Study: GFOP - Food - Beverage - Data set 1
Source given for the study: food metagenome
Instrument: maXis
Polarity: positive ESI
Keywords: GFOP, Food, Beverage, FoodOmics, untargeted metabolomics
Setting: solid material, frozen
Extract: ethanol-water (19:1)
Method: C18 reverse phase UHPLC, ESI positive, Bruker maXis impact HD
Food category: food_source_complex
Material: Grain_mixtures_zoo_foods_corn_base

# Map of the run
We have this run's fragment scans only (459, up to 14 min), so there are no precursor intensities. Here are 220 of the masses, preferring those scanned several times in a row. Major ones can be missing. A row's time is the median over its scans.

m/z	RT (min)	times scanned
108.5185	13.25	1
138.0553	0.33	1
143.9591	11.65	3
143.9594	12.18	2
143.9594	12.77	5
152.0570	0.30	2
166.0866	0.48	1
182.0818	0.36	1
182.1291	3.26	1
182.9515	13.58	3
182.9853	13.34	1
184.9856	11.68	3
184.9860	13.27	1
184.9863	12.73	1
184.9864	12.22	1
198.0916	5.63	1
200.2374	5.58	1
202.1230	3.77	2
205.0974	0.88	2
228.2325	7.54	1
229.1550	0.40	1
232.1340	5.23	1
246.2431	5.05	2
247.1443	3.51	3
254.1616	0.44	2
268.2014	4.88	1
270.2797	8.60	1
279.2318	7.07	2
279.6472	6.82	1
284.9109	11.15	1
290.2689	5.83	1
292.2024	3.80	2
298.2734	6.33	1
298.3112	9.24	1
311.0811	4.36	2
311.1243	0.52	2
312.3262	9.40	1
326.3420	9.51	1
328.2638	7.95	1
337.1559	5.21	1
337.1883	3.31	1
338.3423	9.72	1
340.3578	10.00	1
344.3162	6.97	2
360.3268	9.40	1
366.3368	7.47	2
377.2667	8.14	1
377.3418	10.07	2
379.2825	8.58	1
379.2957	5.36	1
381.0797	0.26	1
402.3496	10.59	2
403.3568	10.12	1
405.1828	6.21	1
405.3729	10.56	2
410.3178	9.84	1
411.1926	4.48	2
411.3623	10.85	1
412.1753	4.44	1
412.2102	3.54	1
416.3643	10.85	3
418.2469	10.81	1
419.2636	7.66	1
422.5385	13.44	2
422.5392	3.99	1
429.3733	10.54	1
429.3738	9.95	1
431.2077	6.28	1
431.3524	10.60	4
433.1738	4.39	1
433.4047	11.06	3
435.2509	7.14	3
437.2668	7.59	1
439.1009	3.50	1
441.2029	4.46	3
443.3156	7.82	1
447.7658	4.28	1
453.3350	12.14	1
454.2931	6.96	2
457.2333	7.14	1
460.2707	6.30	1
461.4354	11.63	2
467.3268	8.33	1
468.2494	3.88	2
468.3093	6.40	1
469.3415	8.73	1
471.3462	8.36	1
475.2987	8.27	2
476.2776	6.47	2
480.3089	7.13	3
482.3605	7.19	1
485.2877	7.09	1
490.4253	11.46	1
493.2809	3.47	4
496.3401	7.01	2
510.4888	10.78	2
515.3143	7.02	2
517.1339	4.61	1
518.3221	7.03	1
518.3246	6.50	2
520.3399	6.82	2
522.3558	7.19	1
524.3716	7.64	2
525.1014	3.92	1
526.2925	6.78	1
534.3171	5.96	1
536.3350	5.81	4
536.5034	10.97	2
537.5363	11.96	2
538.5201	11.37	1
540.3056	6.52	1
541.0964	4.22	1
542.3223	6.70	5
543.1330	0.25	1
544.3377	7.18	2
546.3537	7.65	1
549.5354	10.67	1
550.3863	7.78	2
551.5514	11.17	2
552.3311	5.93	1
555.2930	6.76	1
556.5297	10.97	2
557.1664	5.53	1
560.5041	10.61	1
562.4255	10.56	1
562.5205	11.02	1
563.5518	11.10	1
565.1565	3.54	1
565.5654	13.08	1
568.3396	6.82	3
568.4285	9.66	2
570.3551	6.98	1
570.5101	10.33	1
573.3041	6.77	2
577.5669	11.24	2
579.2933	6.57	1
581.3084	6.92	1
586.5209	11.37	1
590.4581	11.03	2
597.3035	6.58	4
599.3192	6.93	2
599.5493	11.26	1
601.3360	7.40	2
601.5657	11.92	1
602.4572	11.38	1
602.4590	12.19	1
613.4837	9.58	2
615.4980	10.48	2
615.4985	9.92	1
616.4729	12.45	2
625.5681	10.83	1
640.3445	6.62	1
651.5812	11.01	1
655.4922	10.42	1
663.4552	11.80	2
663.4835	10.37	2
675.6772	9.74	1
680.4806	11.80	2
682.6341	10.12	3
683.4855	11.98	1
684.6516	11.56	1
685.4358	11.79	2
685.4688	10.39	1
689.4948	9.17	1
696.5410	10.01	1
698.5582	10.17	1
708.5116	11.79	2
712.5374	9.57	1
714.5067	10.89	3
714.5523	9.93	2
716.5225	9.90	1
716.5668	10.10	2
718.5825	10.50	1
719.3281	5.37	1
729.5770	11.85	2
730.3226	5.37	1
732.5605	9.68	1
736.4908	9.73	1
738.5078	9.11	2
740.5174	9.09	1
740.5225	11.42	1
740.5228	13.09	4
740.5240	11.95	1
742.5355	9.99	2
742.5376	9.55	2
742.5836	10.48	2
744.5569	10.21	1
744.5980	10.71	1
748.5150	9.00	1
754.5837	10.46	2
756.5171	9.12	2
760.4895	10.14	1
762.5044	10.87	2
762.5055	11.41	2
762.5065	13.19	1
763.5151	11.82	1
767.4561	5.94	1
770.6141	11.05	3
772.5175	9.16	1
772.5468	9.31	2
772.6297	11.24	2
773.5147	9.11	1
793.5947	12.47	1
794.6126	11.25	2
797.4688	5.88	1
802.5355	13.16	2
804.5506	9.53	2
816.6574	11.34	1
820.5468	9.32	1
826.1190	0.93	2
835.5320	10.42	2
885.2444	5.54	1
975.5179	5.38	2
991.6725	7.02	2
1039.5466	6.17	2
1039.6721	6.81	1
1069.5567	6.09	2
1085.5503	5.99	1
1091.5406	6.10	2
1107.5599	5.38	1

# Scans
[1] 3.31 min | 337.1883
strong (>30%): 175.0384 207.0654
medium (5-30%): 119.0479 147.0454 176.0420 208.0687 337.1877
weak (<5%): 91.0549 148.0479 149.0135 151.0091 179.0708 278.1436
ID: [M+H]+ of C16H24N4O4; best candidate, uncertain: Sinapoylagmatine, COc1cc(C=CC(=O)NCCCCN=C(N)N)cc(OC)c1O. Likely class: Cinnamic acids and derivatives.
Chance of each structure for C16H24N4O4 [M+H]+:
Sinapoylagmatine, COc1cc(C=CC(=O)NCCCCN=C(N)N)cc(OC)c1O (66%)
something else (34%)
Peak assignments:
337.1877 precursor
207.0654 C11H11O4+
179.0708 C10H11O3+
175.0384 C8H5N3O2+•
147.0454 C9H7O2+
119.0479 C6H5N3+•
91.0549 C7H7+

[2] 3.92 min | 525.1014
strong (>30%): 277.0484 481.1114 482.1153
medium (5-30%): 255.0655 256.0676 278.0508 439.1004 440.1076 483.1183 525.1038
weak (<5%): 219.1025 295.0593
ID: Likely Malonyldaidzin, O=C(O)CC(=O)OCC1OC(Oc2ccc3c(=O)c(-c4ccc(O)cc4)coc3c2)C(O)C(O)C1O or a close isomer (C24H22O12, [M+Na]+).
Chance of each structure for C24H22O12 [M+Na]+:
Malonyldaidzin, O=C(O)CC(=O)OCC1OC(Oc2ccc3c(=O)c(-c4ccc(O)cc4)coc3c2)C(O)C(O)C1O (43%)
O=C(O)CC(=O)OCC1OC(Oc2cc(O)c3c(=O)c(-c4ccccc4)coc3c2)C(O)C(O)C1O (7%)
something else (50%)
Peak assignments:
525.1038 precursor
481.1114 C23H22NaO10+
439.1004 C21H20NaO9+
277.0484 C15H10NaO4+
255.0655 C15H11O4+
219.1025 C13H15O3+

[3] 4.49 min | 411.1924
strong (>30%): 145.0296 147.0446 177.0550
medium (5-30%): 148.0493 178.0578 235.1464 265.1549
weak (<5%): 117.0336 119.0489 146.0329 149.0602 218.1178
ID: [M+H]+ of C23H26N2O5, probably COc1cc(C=CC(=O)NCCCCNC(=O)C=Cc2ccc(O)cc2)ccc1O. Likely class: Cinnamic acids and derivatives.
Chance of each structure for C23H26N2O5 [M+H]+:
COc1cc(C=CC(=O)NCCCCNC(=O)C=Cc2ccc(O)cc2)ccc1O (72%)
Coumaroyl feruloylputrescine, COc1cc(C=CC(=O)N(CCCCN)C(=O)C=Cc2ccc(O)cc2)ccc1O (4%)
something else (24%)
Peak assignments:
265.1549 C14H21N2O3+
177.0550 C10H9O3+ feruloyl acylium
149.0602 C9H9O2+
147.0446 C9H7O2+ coumaroyl acylium
145.0296 C9H5O2+
117.0336 C8H5O+

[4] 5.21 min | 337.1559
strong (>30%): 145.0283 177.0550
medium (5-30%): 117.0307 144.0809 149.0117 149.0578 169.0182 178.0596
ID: [M+H]+ of C20H20N2O3, probably COc1cc(C=CC(=O)NCCc2c[nH]c3ccccc23)ccc1O.
Chance of each structure for C20H20N2O3 [M+H]+:
COc1cc(C=CC(=O)NCCc2c[nH]c3ccccc23)ccc1O (75%)
something else (25%)
Peak assignments:
177.0550 C10H9O3+ feruloyl acylium
145.0283 C9H5O2+
144.0809 C10H10N+ (piece *CCc1c[nH]c2ccccc12)
117.0307 C3H5N2O3+

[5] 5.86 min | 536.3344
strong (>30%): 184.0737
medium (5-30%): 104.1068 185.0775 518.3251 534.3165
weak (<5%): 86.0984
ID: A weak lead: LPC 18:2;O, C26H50NO8P, [M+H]+.
Peak assignments:
518.3251 C26H49NO7P+
184.0737 C5H15NO4P+
104.1068 C5H14NO+

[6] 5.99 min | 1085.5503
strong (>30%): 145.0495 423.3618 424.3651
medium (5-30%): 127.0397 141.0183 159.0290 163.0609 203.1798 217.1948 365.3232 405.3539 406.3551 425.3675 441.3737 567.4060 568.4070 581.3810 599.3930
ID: [M+H]+ of C54H84O22; a weak lead is CC1=C(O)C(=O)CC(OC2CC(C)(C)CC3C4=CCC5C6(C)CCC(OC7OC(C(=O)O)C(O)C(O)C7OC7OC(CO)C(O)C(O)C7OC7OC(CO)C(O)C(O)C7O)C(C)(CO)C6CCC5(C)C4(C)CCC23C)O1 or something close to it. Likely class: Prenol lipids.
Peak assignments:
441.3737 C30H49O2+
423.3618 C30H47O+
405.3539 C30H45+
217.1948 C16H25+
203.1798 C15H23+
163.0609 C6H11O5+
159.0290 C6H7O5+
145.0495 C6H9O4+
141.0183 C6H5O4+
127.0397 C6H7O3+

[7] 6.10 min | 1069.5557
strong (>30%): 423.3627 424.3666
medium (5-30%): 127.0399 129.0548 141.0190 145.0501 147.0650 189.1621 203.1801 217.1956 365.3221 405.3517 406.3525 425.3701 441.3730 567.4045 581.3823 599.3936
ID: Likely Soyasaponin bg, CC1=C(O)C(=O)CC(OC2CC(C)(C)CC3C4=CCC5C6(C)CCC(OC7OC(C(=O)O)C(O)C(O)C7OC7OC(CO)C(O)C(O)C7OC7OC(C)C(O)C(O)C7O)C(C)(CO)C6CCC5(C)C4(C)CCC23C)O1 or a close isomer (C54H84O21, [M+H]+).
Peak assignments:
599.3936 C36H55O7+
441.3730 C30H49O2+
423.3627 C30H47O+
405.3517 C30H45+
365.3221 C27H41+
217.1956 C16H25+
203.1801 C15H23+
147.0650 C6H11O4+
145.0501 C6H9O4+
141.0190 C6H5O4+
129.0548 C6H9O3+
127.0399 C6H7O3+

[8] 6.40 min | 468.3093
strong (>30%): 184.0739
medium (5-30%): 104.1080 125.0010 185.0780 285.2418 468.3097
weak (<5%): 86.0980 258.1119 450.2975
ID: [M+H]+ of LPC 14:0, C22H46NO7P (rule-based lipid annotation).
Peak assignments:
468.3097 precursor
450.2975 C22H45NO6P+
184.0739 C5H15NO4P+
125.0010 C2H6O4P+
104.1080 C5H14NO+

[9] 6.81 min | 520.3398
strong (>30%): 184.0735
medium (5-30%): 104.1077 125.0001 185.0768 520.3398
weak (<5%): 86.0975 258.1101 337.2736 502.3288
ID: lysophosphatidylcholine; LPC 18:2; C26H50NO7P; [M+H]+.
Peak assignments:
520.3398 precursor
502.3288 C26H49NO6P+
184.0735 C5H15NO4P+
125.0001 C2H6O4P+
104.1077 C5H14NO+

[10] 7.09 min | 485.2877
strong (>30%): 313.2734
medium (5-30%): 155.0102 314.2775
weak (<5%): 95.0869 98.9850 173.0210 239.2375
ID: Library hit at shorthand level: LPG 16:0 | C22H45O9P | [M+H]+. Class: lysophosphatidylglycerol.
Peak assignments:
313.2734 C19H37O3+
239.2375 C16H31O+
173.0210 C3H10O6P+
155.0102 C3H8O5P+

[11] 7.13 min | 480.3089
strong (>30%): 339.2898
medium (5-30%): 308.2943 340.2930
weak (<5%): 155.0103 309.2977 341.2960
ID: Level 3: LPE 18:1 | C23H46NO7P | [M+H]+.
Peak assignments:
339.2898 C21H39O3+
155.0103 C3H8O5P+

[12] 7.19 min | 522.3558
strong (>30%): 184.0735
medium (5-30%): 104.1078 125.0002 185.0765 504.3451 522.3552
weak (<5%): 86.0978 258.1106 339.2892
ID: Level 3: LPC 18:1 | C26H52NO7P | [M+H]+.
Peak assignments:
522.3552 precursor
504.3451 C26H51NO6P+
339.2892 C21H39O3+
184.0735 C5H15NO4P+
125.0002 C2H6O4P+
104.1078 C5H14NO+

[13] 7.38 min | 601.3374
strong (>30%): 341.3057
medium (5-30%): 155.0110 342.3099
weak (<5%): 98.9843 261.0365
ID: Likely the lipid LPI 18:0 (C27H53O12P, [M+H]+).
Peak assignments:
341.3057 C21H41O3+
155.0110 C3H8O5P+
98.9843 H4O4P+

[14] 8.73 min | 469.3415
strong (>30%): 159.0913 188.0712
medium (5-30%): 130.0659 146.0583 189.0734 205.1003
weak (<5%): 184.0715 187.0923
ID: A weak lead: FA 18:1 amide of tryptophan, C29H44N2O3, [M+H]+. This scan alone may not settle the call.
Peak assignments:
188.0712 C11H10NO2+
159.0913 C10H11N2+
130.0659 C9H8N+

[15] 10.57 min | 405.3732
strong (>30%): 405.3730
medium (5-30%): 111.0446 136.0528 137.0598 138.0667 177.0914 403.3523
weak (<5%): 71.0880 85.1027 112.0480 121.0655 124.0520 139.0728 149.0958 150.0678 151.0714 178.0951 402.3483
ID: [M+H]+ of C27H48O2; a weak lead is 5-henicosylbenzene-1,3-diol, CCCCCCCCCCCCCCCCCCCCCc1cc(O)cc(O)c1 or something close to it.

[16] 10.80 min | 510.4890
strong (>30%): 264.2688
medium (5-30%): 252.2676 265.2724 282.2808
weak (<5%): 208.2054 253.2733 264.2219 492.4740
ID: Level 3: Cer 18:1;O2/14:0 | C32H63NO3 | [M+H]+. Double-bond positions are not determined.
Peak assignments:
282.2808 C18H36NO+
264.2688 C18H34N+

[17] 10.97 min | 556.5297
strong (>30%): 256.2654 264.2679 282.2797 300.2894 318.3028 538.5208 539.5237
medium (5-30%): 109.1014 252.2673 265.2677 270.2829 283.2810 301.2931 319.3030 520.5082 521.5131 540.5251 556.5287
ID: Likely the lipid Cer 34:0;O3 (C34H69NO4, [M+H]+).
Peak assignments:
556.5287 precursor
538.5208 C34H68NO3+
520.5082 C34H66NO2+
300.2894 C18H38NO2+
282.2797 C18H36NO+
109.1014 C8H13+

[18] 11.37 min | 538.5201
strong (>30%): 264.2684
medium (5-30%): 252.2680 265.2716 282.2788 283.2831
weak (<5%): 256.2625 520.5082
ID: Lipid: Cer 18:1;O2/16:0 (C34H67NO3, [M+H]+).
Peak assignments:
282.2788 C18H36NO+
264.2684 C18H34N+

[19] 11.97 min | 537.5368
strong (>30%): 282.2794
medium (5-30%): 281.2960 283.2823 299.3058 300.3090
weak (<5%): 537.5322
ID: [M+H]+ of C34H68N2O2; a weak lead is N-[2-(hexadecanoylamino)ethyl]hexadecanamide, CCCCCCCCCCCCCCCC(=O)NCCNC(=O)CCCCCCCCCCCCCCC or something close to it. Likely class: Fatty Acyls.
Peak assignments:
537.5322 precursor
299.3058 C18H39N2O+
282.2794 C18H36NO+
281.2960 C18H37N2+

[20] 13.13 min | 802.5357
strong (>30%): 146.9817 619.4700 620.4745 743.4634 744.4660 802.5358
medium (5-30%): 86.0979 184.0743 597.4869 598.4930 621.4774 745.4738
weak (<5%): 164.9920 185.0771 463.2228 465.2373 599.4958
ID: [M+Na]+ of PC 36:5, C44H78NO8P.
Peak assignments:
802.5358 precursor
743.4634 C41H69NaO8P+
463.2228 C23H37NaO6P+
164.9920 C2H7NaO5P+
146.9817 C2H5NaO4P+

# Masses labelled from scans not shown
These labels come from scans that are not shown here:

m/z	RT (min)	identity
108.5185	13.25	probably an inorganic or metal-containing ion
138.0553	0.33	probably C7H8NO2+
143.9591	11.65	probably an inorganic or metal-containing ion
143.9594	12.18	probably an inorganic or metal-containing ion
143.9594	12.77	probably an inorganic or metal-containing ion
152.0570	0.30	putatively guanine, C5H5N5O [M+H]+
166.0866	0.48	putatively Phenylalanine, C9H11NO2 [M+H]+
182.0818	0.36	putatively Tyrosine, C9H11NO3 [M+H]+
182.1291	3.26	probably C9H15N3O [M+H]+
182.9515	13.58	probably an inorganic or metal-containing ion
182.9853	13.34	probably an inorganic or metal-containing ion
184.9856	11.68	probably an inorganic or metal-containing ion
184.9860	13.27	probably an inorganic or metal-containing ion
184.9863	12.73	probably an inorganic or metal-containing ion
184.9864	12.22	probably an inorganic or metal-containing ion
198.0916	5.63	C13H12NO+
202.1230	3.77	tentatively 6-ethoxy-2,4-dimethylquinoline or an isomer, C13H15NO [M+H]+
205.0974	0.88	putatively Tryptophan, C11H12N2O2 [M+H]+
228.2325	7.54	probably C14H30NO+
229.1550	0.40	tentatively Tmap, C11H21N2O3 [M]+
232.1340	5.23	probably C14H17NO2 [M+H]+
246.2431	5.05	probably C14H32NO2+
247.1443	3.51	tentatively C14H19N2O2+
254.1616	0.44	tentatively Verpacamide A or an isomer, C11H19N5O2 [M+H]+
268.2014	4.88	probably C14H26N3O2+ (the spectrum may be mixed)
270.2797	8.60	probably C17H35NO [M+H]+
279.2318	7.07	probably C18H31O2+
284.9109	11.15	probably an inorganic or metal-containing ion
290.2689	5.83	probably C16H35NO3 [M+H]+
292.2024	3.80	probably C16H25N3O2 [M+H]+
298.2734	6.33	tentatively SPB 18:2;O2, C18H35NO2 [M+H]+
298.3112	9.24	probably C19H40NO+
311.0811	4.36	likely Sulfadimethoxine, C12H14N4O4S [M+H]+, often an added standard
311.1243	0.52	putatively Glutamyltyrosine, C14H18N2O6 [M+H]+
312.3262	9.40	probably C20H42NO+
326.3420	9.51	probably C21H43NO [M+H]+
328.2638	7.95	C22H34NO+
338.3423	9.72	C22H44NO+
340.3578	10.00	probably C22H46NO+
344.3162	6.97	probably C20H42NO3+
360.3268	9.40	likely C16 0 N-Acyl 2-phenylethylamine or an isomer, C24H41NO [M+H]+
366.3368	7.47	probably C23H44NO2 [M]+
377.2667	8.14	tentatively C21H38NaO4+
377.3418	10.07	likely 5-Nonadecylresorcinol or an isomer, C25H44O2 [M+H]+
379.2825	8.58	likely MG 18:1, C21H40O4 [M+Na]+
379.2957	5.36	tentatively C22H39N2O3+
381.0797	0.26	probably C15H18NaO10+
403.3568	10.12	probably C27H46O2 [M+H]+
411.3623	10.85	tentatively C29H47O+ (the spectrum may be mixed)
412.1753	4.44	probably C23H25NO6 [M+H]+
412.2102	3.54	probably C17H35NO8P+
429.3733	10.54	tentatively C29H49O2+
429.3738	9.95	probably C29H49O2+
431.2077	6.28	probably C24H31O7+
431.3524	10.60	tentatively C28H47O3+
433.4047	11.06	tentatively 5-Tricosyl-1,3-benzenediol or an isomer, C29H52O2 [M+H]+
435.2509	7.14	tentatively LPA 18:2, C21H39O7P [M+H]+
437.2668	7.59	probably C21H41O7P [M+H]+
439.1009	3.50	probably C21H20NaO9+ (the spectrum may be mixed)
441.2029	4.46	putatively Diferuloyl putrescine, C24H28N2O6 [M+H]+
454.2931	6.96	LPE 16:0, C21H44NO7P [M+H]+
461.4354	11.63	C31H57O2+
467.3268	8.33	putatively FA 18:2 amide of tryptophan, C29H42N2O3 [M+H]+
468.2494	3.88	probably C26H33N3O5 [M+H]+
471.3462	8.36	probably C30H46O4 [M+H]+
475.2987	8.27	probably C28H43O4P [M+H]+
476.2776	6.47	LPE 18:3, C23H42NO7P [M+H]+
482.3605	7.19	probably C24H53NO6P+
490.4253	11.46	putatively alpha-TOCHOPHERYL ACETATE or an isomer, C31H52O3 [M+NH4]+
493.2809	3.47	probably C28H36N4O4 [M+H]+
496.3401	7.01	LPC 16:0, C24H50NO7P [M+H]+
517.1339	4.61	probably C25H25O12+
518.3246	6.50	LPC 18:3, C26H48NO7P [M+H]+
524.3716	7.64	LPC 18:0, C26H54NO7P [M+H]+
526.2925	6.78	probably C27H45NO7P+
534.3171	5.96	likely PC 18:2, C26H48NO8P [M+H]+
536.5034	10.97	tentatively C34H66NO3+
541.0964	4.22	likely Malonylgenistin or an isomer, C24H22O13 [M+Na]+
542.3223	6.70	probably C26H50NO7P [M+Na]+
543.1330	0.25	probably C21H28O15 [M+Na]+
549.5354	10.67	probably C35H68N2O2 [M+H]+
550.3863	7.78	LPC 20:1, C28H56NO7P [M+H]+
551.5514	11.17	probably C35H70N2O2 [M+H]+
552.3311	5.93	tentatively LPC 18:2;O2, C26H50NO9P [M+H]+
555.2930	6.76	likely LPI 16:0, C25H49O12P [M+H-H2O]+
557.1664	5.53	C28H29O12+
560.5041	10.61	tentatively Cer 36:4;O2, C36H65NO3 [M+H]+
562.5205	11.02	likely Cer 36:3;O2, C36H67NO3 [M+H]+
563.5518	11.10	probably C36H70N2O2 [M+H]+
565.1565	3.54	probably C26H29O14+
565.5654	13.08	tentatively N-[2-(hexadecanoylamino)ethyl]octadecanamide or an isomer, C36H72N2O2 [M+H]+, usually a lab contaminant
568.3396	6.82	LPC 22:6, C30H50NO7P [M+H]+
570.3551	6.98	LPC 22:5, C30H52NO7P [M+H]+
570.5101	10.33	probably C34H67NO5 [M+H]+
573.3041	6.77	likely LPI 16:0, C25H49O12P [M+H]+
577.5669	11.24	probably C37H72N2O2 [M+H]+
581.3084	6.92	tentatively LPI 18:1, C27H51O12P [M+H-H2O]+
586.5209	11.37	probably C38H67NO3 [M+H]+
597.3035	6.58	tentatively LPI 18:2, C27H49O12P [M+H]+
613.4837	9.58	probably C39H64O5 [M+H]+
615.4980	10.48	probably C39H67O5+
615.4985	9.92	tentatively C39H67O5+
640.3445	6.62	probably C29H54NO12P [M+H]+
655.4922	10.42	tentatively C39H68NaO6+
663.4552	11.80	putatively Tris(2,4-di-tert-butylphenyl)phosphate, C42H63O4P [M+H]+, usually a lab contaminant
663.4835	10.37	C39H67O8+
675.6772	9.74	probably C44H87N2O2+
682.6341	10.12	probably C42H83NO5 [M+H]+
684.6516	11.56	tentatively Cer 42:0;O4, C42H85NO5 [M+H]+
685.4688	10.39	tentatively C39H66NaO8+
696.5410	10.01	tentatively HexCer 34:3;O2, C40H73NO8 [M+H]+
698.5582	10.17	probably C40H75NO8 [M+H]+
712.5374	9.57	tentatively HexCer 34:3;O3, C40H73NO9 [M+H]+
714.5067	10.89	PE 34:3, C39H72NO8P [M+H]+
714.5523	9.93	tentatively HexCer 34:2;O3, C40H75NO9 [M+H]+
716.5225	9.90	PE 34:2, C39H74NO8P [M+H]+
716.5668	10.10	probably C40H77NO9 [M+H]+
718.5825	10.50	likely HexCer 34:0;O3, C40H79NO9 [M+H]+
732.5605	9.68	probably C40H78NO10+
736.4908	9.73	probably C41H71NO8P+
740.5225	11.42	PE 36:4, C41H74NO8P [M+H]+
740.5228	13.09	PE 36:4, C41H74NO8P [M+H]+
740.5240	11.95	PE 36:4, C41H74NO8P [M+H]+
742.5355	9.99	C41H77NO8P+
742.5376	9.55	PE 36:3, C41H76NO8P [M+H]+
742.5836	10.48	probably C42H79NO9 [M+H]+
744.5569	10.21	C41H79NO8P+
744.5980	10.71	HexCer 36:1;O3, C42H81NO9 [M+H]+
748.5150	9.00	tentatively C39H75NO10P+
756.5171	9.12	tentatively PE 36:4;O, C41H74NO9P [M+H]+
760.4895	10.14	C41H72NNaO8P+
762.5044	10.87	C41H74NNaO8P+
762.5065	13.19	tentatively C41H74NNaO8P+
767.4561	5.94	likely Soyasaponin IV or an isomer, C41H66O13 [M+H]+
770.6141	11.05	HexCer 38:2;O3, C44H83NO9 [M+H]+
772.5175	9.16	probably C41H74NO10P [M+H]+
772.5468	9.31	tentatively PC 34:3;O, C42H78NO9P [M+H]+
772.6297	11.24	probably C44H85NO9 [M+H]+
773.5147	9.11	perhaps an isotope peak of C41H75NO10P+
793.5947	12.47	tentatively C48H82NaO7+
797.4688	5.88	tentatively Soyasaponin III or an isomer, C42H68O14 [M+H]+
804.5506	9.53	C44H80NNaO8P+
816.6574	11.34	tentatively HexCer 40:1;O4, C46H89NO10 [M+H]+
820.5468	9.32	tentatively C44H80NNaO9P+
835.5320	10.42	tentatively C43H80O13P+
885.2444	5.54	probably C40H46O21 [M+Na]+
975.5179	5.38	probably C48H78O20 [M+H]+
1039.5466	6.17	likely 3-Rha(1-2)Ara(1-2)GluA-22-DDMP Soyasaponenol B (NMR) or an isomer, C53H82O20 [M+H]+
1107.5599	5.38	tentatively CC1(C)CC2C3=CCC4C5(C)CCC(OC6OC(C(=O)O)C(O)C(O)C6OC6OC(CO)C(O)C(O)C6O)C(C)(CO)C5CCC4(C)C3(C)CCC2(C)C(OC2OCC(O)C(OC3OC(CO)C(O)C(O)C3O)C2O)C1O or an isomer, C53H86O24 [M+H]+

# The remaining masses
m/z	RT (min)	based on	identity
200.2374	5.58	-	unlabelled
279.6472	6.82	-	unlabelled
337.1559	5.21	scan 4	likely COc1cc(C=CC(=O)NCCc2c[nH]c3ccccc23)ccc1O, C20H20N2O3 [M+H]+
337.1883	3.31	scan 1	tentatively Sinapoylagmatine, C16H24N4O4 [M+H]+
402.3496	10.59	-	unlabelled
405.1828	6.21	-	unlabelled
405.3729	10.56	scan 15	tentatively 5-henicosylbenzene-1,3-diol or an isomer, C27H48O2 [M+H]+
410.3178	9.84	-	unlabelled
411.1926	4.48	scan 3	likely COc1cc(C=CC(=O)NCCCCNC(=O)C=Cc2ccc(O)cc2)ccc1O, C23H26N2O5 [M+H]+
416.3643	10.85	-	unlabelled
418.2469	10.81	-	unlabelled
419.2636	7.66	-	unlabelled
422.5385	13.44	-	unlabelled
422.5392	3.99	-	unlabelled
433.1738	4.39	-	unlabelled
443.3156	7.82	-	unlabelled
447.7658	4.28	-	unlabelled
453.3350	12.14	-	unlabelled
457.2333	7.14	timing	probably [M+Na]+ of the molecule that gives 435.2509 (tentatively LPA 18:2)
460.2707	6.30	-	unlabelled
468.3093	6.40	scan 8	LPC 14:0, C22H46NO7P [M+H]+
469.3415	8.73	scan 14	tentatively FA 18:1 amide of tryptophan, C29H44N2O3 [M+H]+
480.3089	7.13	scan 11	LPE 18:1, C23H46NO7P [M+H]+
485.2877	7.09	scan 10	putatively LPG 16:0, C22H45O9P [M+H]+
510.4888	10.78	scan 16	Cer 18:1;O2/14:0, C32H63NO3 [M+H]+
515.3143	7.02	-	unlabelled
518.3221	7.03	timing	probably [M+Na]+ of the molecule that gives 496.3401 (LPC 16:0)
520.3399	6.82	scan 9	LPC 18:2, C26H50NO7P [M+H]+
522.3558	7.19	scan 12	LPC 18:1, C26H52NO7P [M+H]+
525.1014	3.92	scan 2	likely Malonyldaidzin or an isomer, C24H22O12 [M+Na]+
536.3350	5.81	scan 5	tentatively LPC 18:2;O, C26H50NO8P [M+H]+
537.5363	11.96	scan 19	tentatively N-[2-(hexadecanoylamino)ethyl]hexadecanamide or an isomer, C34H68N2O2 [M+H]+, usually a lab contaminant
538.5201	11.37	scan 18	Cer 18:1;O2/16:0, C34H67NO3 [M+H]+
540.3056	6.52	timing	probably [M+Na]+ of the molecule that gives 518.3246 (LPC 18:3)
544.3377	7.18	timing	probably [M+Na]+ of the molecule that gives 522.3558 (LPC 18:1)
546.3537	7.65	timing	probably [M+Na]+ of the molecule that gives 524.3716 (LPC 18:0)
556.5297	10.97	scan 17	likely Cer 34:0;O3, C34H69NO4 [M+H]+
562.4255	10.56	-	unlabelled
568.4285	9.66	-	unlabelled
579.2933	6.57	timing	probably [M+H-H2O]+ of the molecule that gives 597.3035 (tentatively LPI 18:2)
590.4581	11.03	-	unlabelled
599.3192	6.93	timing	probably [M+H]+ of the molecule that gives 581.3084 (tentatively LPI 18:1)
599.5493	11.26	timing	probably [M+Na]+ of the molecule that gives 577.5669 (C37H72N2O2)
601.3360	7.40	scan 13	likely LPI 18:0, C27H53O12P [M+H]+
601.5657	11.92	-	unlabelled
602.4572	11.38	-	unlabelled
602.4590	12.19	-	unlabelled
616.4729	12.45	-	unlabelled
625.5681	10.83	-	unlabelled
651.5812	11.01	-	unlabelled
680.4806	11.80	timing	probably [M+NH4]+ of the molecule that gives 663.4552 (putatively Tris(2,4-di-tert-butylphenyl)phosphate), usually a lab contaminant
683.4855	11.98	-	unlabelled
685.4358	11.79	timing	probably [M+Na]+ of the molecule that gives 663.4552 (putatively Tris(2,4-di-tert-butylphenyl)phosphate), usually a lab contaminant
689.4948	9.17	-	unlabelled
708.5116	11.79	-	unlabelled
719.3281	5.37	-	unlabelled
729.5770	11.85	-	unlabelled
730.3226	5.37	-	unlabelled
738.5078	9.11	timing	probably [M+H-H2O]+ of the molecule that gives 756.5171 (tentatively PE 36:4;O)
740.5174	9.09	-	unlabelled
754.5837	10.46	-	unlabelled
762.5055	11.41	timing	probably [M+Na]+ of the molecule that gives 740.5225 (PE 36:4)
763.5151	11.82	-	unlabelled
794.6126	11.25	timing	probably [M+Na]+ of the molecule that gives 772.6297 (C44H85NO9)
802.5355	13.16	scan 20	PC 36:5, C44H78NO8P [M+Na]+
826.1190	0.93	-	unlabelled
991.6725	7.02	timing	probably [2M+H]+ of the molecule that gives 496.3401 (LPC 16:0)
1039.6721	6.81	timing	probably [2M+H]+ of the molecule that gives 520.3399 (LPC 18:2)
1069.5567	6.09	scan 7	likely Soyasaponin bg or an isomer, C54H84O21 [M+H]+
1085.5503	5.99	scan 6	tentatively CC1=C(O)C(=O)CC(OC2CC(C)(C)CC3C4=CCC5C6(C)CCC(OC7OC(C(=O)O)C(O)C(O)C7OC7OC(CO)C(O)C(O)C7OC7OC(CO)C(O)C(O)C7O)C(C)(CO)C6CCC5(C)C4(C)CCC23C)O1 or an isomer, C54H84O22 [M+H]+
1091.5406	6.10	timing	probably [M+Na]+ of the molecule that gives 1069.5567 (likely Soyasaponin bg or an isomer)

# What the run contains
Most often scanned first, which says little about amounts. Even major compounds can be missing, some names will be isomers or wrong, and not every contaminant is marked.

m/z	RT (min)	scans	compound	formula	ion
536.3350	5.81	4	tentatively LPC 18:2;O	C26H50NO8P	[M+H]+
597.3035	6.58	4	tentatively LPI 18:2	C27H49O12P	[M+H]+
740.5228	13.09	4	PE 36:4	C41H74NO8P	[M+H]+
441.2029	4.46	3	putatively Diferuloyl putrescine	C24H28N2O6	[M+H]+
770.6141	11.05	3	HexCer 38:2;O3	C44H83NO9	[M+H]+
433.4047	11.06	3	tentatively 5-Tricosyl-1,3-benzenediol or an isomer	C29H52O2	[M+H]+
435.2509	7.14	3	tentatively LPA 18:2	C21H39O7P	[M+H]+
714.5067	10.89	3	PE 34:3	C39H72NO8P	[M+H]+
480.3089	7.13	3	LPE 18:1	C23H46NO7P	[M+H]+
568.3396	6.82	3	LPC 22:6	C30H50NO7P	[M+H]+
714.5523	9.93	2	tentatively HexCer 34:2;O3	C40H75NO9	[M+H]+
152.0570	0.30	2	putatively guanine	C5H5N5O	[M+H]+
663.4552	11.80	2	putatively Tris(2,4-di-tert-butylphenyl)phosphate, usually a lab contaminant	C42H63O4P	[M+H]+
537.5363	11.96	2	tentatively N-[2-(hexadecanoylamino)ethyl]hexadecanamide or an isomer, usually a lab contaminant	C34H68N2O2	[M+H]+
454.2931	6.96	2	LPE 16:0	C21H44NO7P	[M+H]+
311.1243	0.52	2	putatively Glutamyltyrosine	C14H18N2O6	[M+H]+
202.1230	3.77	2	tentatively 6-ethoxy-2,4-dimethylquinoline or an isomer	C13H15NO	[M+H]+
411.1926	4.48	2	likely COc1cc(C=CC(=O)NCCCCNC(=O)C=Cc2ccc(O)cc2)ccc1O	C23H26N2O5	[M+H]+
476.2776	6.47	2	LPE 18:3	C23H42NO7P	[M+H]+
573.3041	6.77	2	likely LPI 16:0	C25H49O12P	[M+H]+
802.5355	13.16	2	PC 36:5	C44H78NO8P	[M+Na]+
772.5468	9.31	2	tentatively PC 34:3;O	C42H78NO9P	[M+H]+
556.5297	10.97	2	likely Cer 34:0;O3	C34H69NO4	[M+H]+
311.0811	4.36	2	likely Sulfadimethoxine, often an added standard	C12H14N4O4S	[M+H]+
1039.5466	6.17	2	likely 3-Rha(1-2)Ara(1-2)GluA-22-DDMP Soyasaponenol B (NMR) or an isomer	C53H82O20	[M+H]+
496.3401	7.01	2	LPC 16:0	C24H50NO7P	[M+H]+
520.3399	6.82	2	LPC 18:2	C26H50NO7P	[M+H]+
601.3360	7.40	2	likely LPI 18:0	C27H53O12P	[M+H]+
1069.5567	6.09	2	likely Soyasaponin bg or an isomer	C54H84O21	[M+H]+
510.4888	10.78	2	Cer 18:1;O2/14:0	C32H63NO3	[M+H]+
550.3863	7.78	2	LPC 20:1	C28H56NO7P	[M+H]+
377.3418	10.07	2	likely 5-Nonadecylresorcinol or an isomer	C25H44O2	[M+H]+
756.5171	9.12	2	tentatively PE 36:4;O	C41H74NO9P	[M+H]+
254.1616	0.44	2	tentatively Verpacamide A or an isomer	C11H19N5O2	[M+H]+
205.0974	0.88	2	putatively Tryptophan	C11H12N2O2	[M+H]+
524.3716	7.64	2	LPC 18:0	C26H54NO7P	[M+H]+
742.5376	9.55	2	PE 36:3	C41H76NO8P	[M+H]+
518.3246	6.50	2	LPC 18:3	C26H48NO7P	[M+H]+
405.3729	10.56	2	tentatively 5-henicosylbenzene-1,3-diol or an isomer	C27H48O2	[M+H]+
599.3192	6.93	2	tentatively LPI 18:1	C27H51O12P	probably [M+H]+
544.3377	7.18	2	LPC 18:1	C26H52NO7P	probably [M+Na]+
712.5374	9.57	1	tentatively HexCer 34:3;O3	C40H73NO9	[M+H]+
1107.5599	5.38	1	tentatively CC1(C)CC2C3=CCC4C5(C)CCC(OC6OC(C(=O)O)C(O)C(O)C6OC6OC(CO)C(O)C(O)C6O)C(C)(CO)C5CCC4(C)C3(C)CCC2(C)C(OC2OCC(O)C(OC3OC(CO)C(O)C(O)C3O)C2O)C1O or an isomer	C53H86O24	[M+H]+
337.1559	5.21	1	likely COc1cc(C=CC(=O)NCCc2c[nH]c3ccccc23)ccc1O	C20H20N2O3	[M+H]+
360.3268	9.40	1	likely C16 0 N-Acyl 2-phenylethylamine or an isomer	C24H41NO	[M+H]+
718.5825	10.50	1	likely HexCer 34:0;O3	C40H79NO9	[M+H]+
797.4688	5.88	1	tentatively Soyasaponin III or an isomer	C42H68O14	[M+H]+
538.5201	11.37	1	Cer 18:1;O2/16:0	C34H67NO3	[M+H]+
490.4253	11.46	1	putatively alpha-TOCHOPHERYL ACETATE or an isomer	C31H52O3	[M+NH4]+
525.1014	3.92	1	likely Malonyldaidzin or an isomer	C24H22O12	[M+Na]+
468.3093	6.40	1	LPC 14:0	C22H46NO7P	[M+H]+
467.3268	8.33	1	putatively FA 18:2 amide of tryptophan	C29H42N2O3	[M+H]+
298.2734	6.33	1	tentatively SPB 18:2;O2	C18H35NO2	[M+H]+
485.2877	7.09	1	putatively LPG 16:0	C22H45O9P	[M+H]+
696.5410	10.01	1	tentatively HexCer 34:3;O2	C40H73NO8	[M+H]+
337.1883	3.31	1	tentatively Sinapoylagmatine	C16H24N4O4	[M+H]+
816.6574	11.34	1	tentatively HexCer 40:1;O4	C46H89NO10	[M+H]+
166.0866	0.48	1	putatively Phenylalanine	C9H11NO2	[M+H]+
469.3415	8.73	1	tentatively FA 18:1 amide of tryptophan	C29H44N2O3	[M+H]+
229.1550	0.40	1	tentatively Tmap	C11H21N2O3	[M]+
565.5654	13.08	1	tentatively N-[2-(hexadecanoylamino)ethyl]octadecanamide or an isomer, usually a lab contaminant	C36H72N2O2	[M+H]+
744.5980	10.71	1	HexCer 36:1;O3	C42H81NO9	[M+H]+
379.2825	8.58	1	likely MG 18:1	C21H40O4	[M+Na]+
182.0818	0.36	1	putatively Tyrosine	C9H11NO3	[M+H]+
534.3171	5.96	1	likely PC 18:2	C26H48NO8P	[M+H]+
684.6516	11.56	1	tentatively Cer 42:0;O4	C42H85NO5	[M+H]+
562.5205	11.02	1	likely Cer 36:3;O2	C36H67NO3	[M+H]+
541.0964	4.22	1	likely Malonylgenistin or an isomer	C24H22O13	[M+Na]+
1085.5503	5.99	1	tentatively CC1=C(O)C(=O)CC(OC2CC(C)(C)CC3C4=CCC5C6(C)CCC(OC7OC(C(=O)O)C(O)C(O)C7OC7OC(CO)C(O)C(O)C7OC7OC(CO)C(O)C(O)C7O)C(C)(CO)C6CCC5(C)C4(C)CCC23C)O1 or an isomer	C54H84O22	[M+H]+
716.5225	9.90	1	PE 34:2	C39H74NO8P	[M+H]+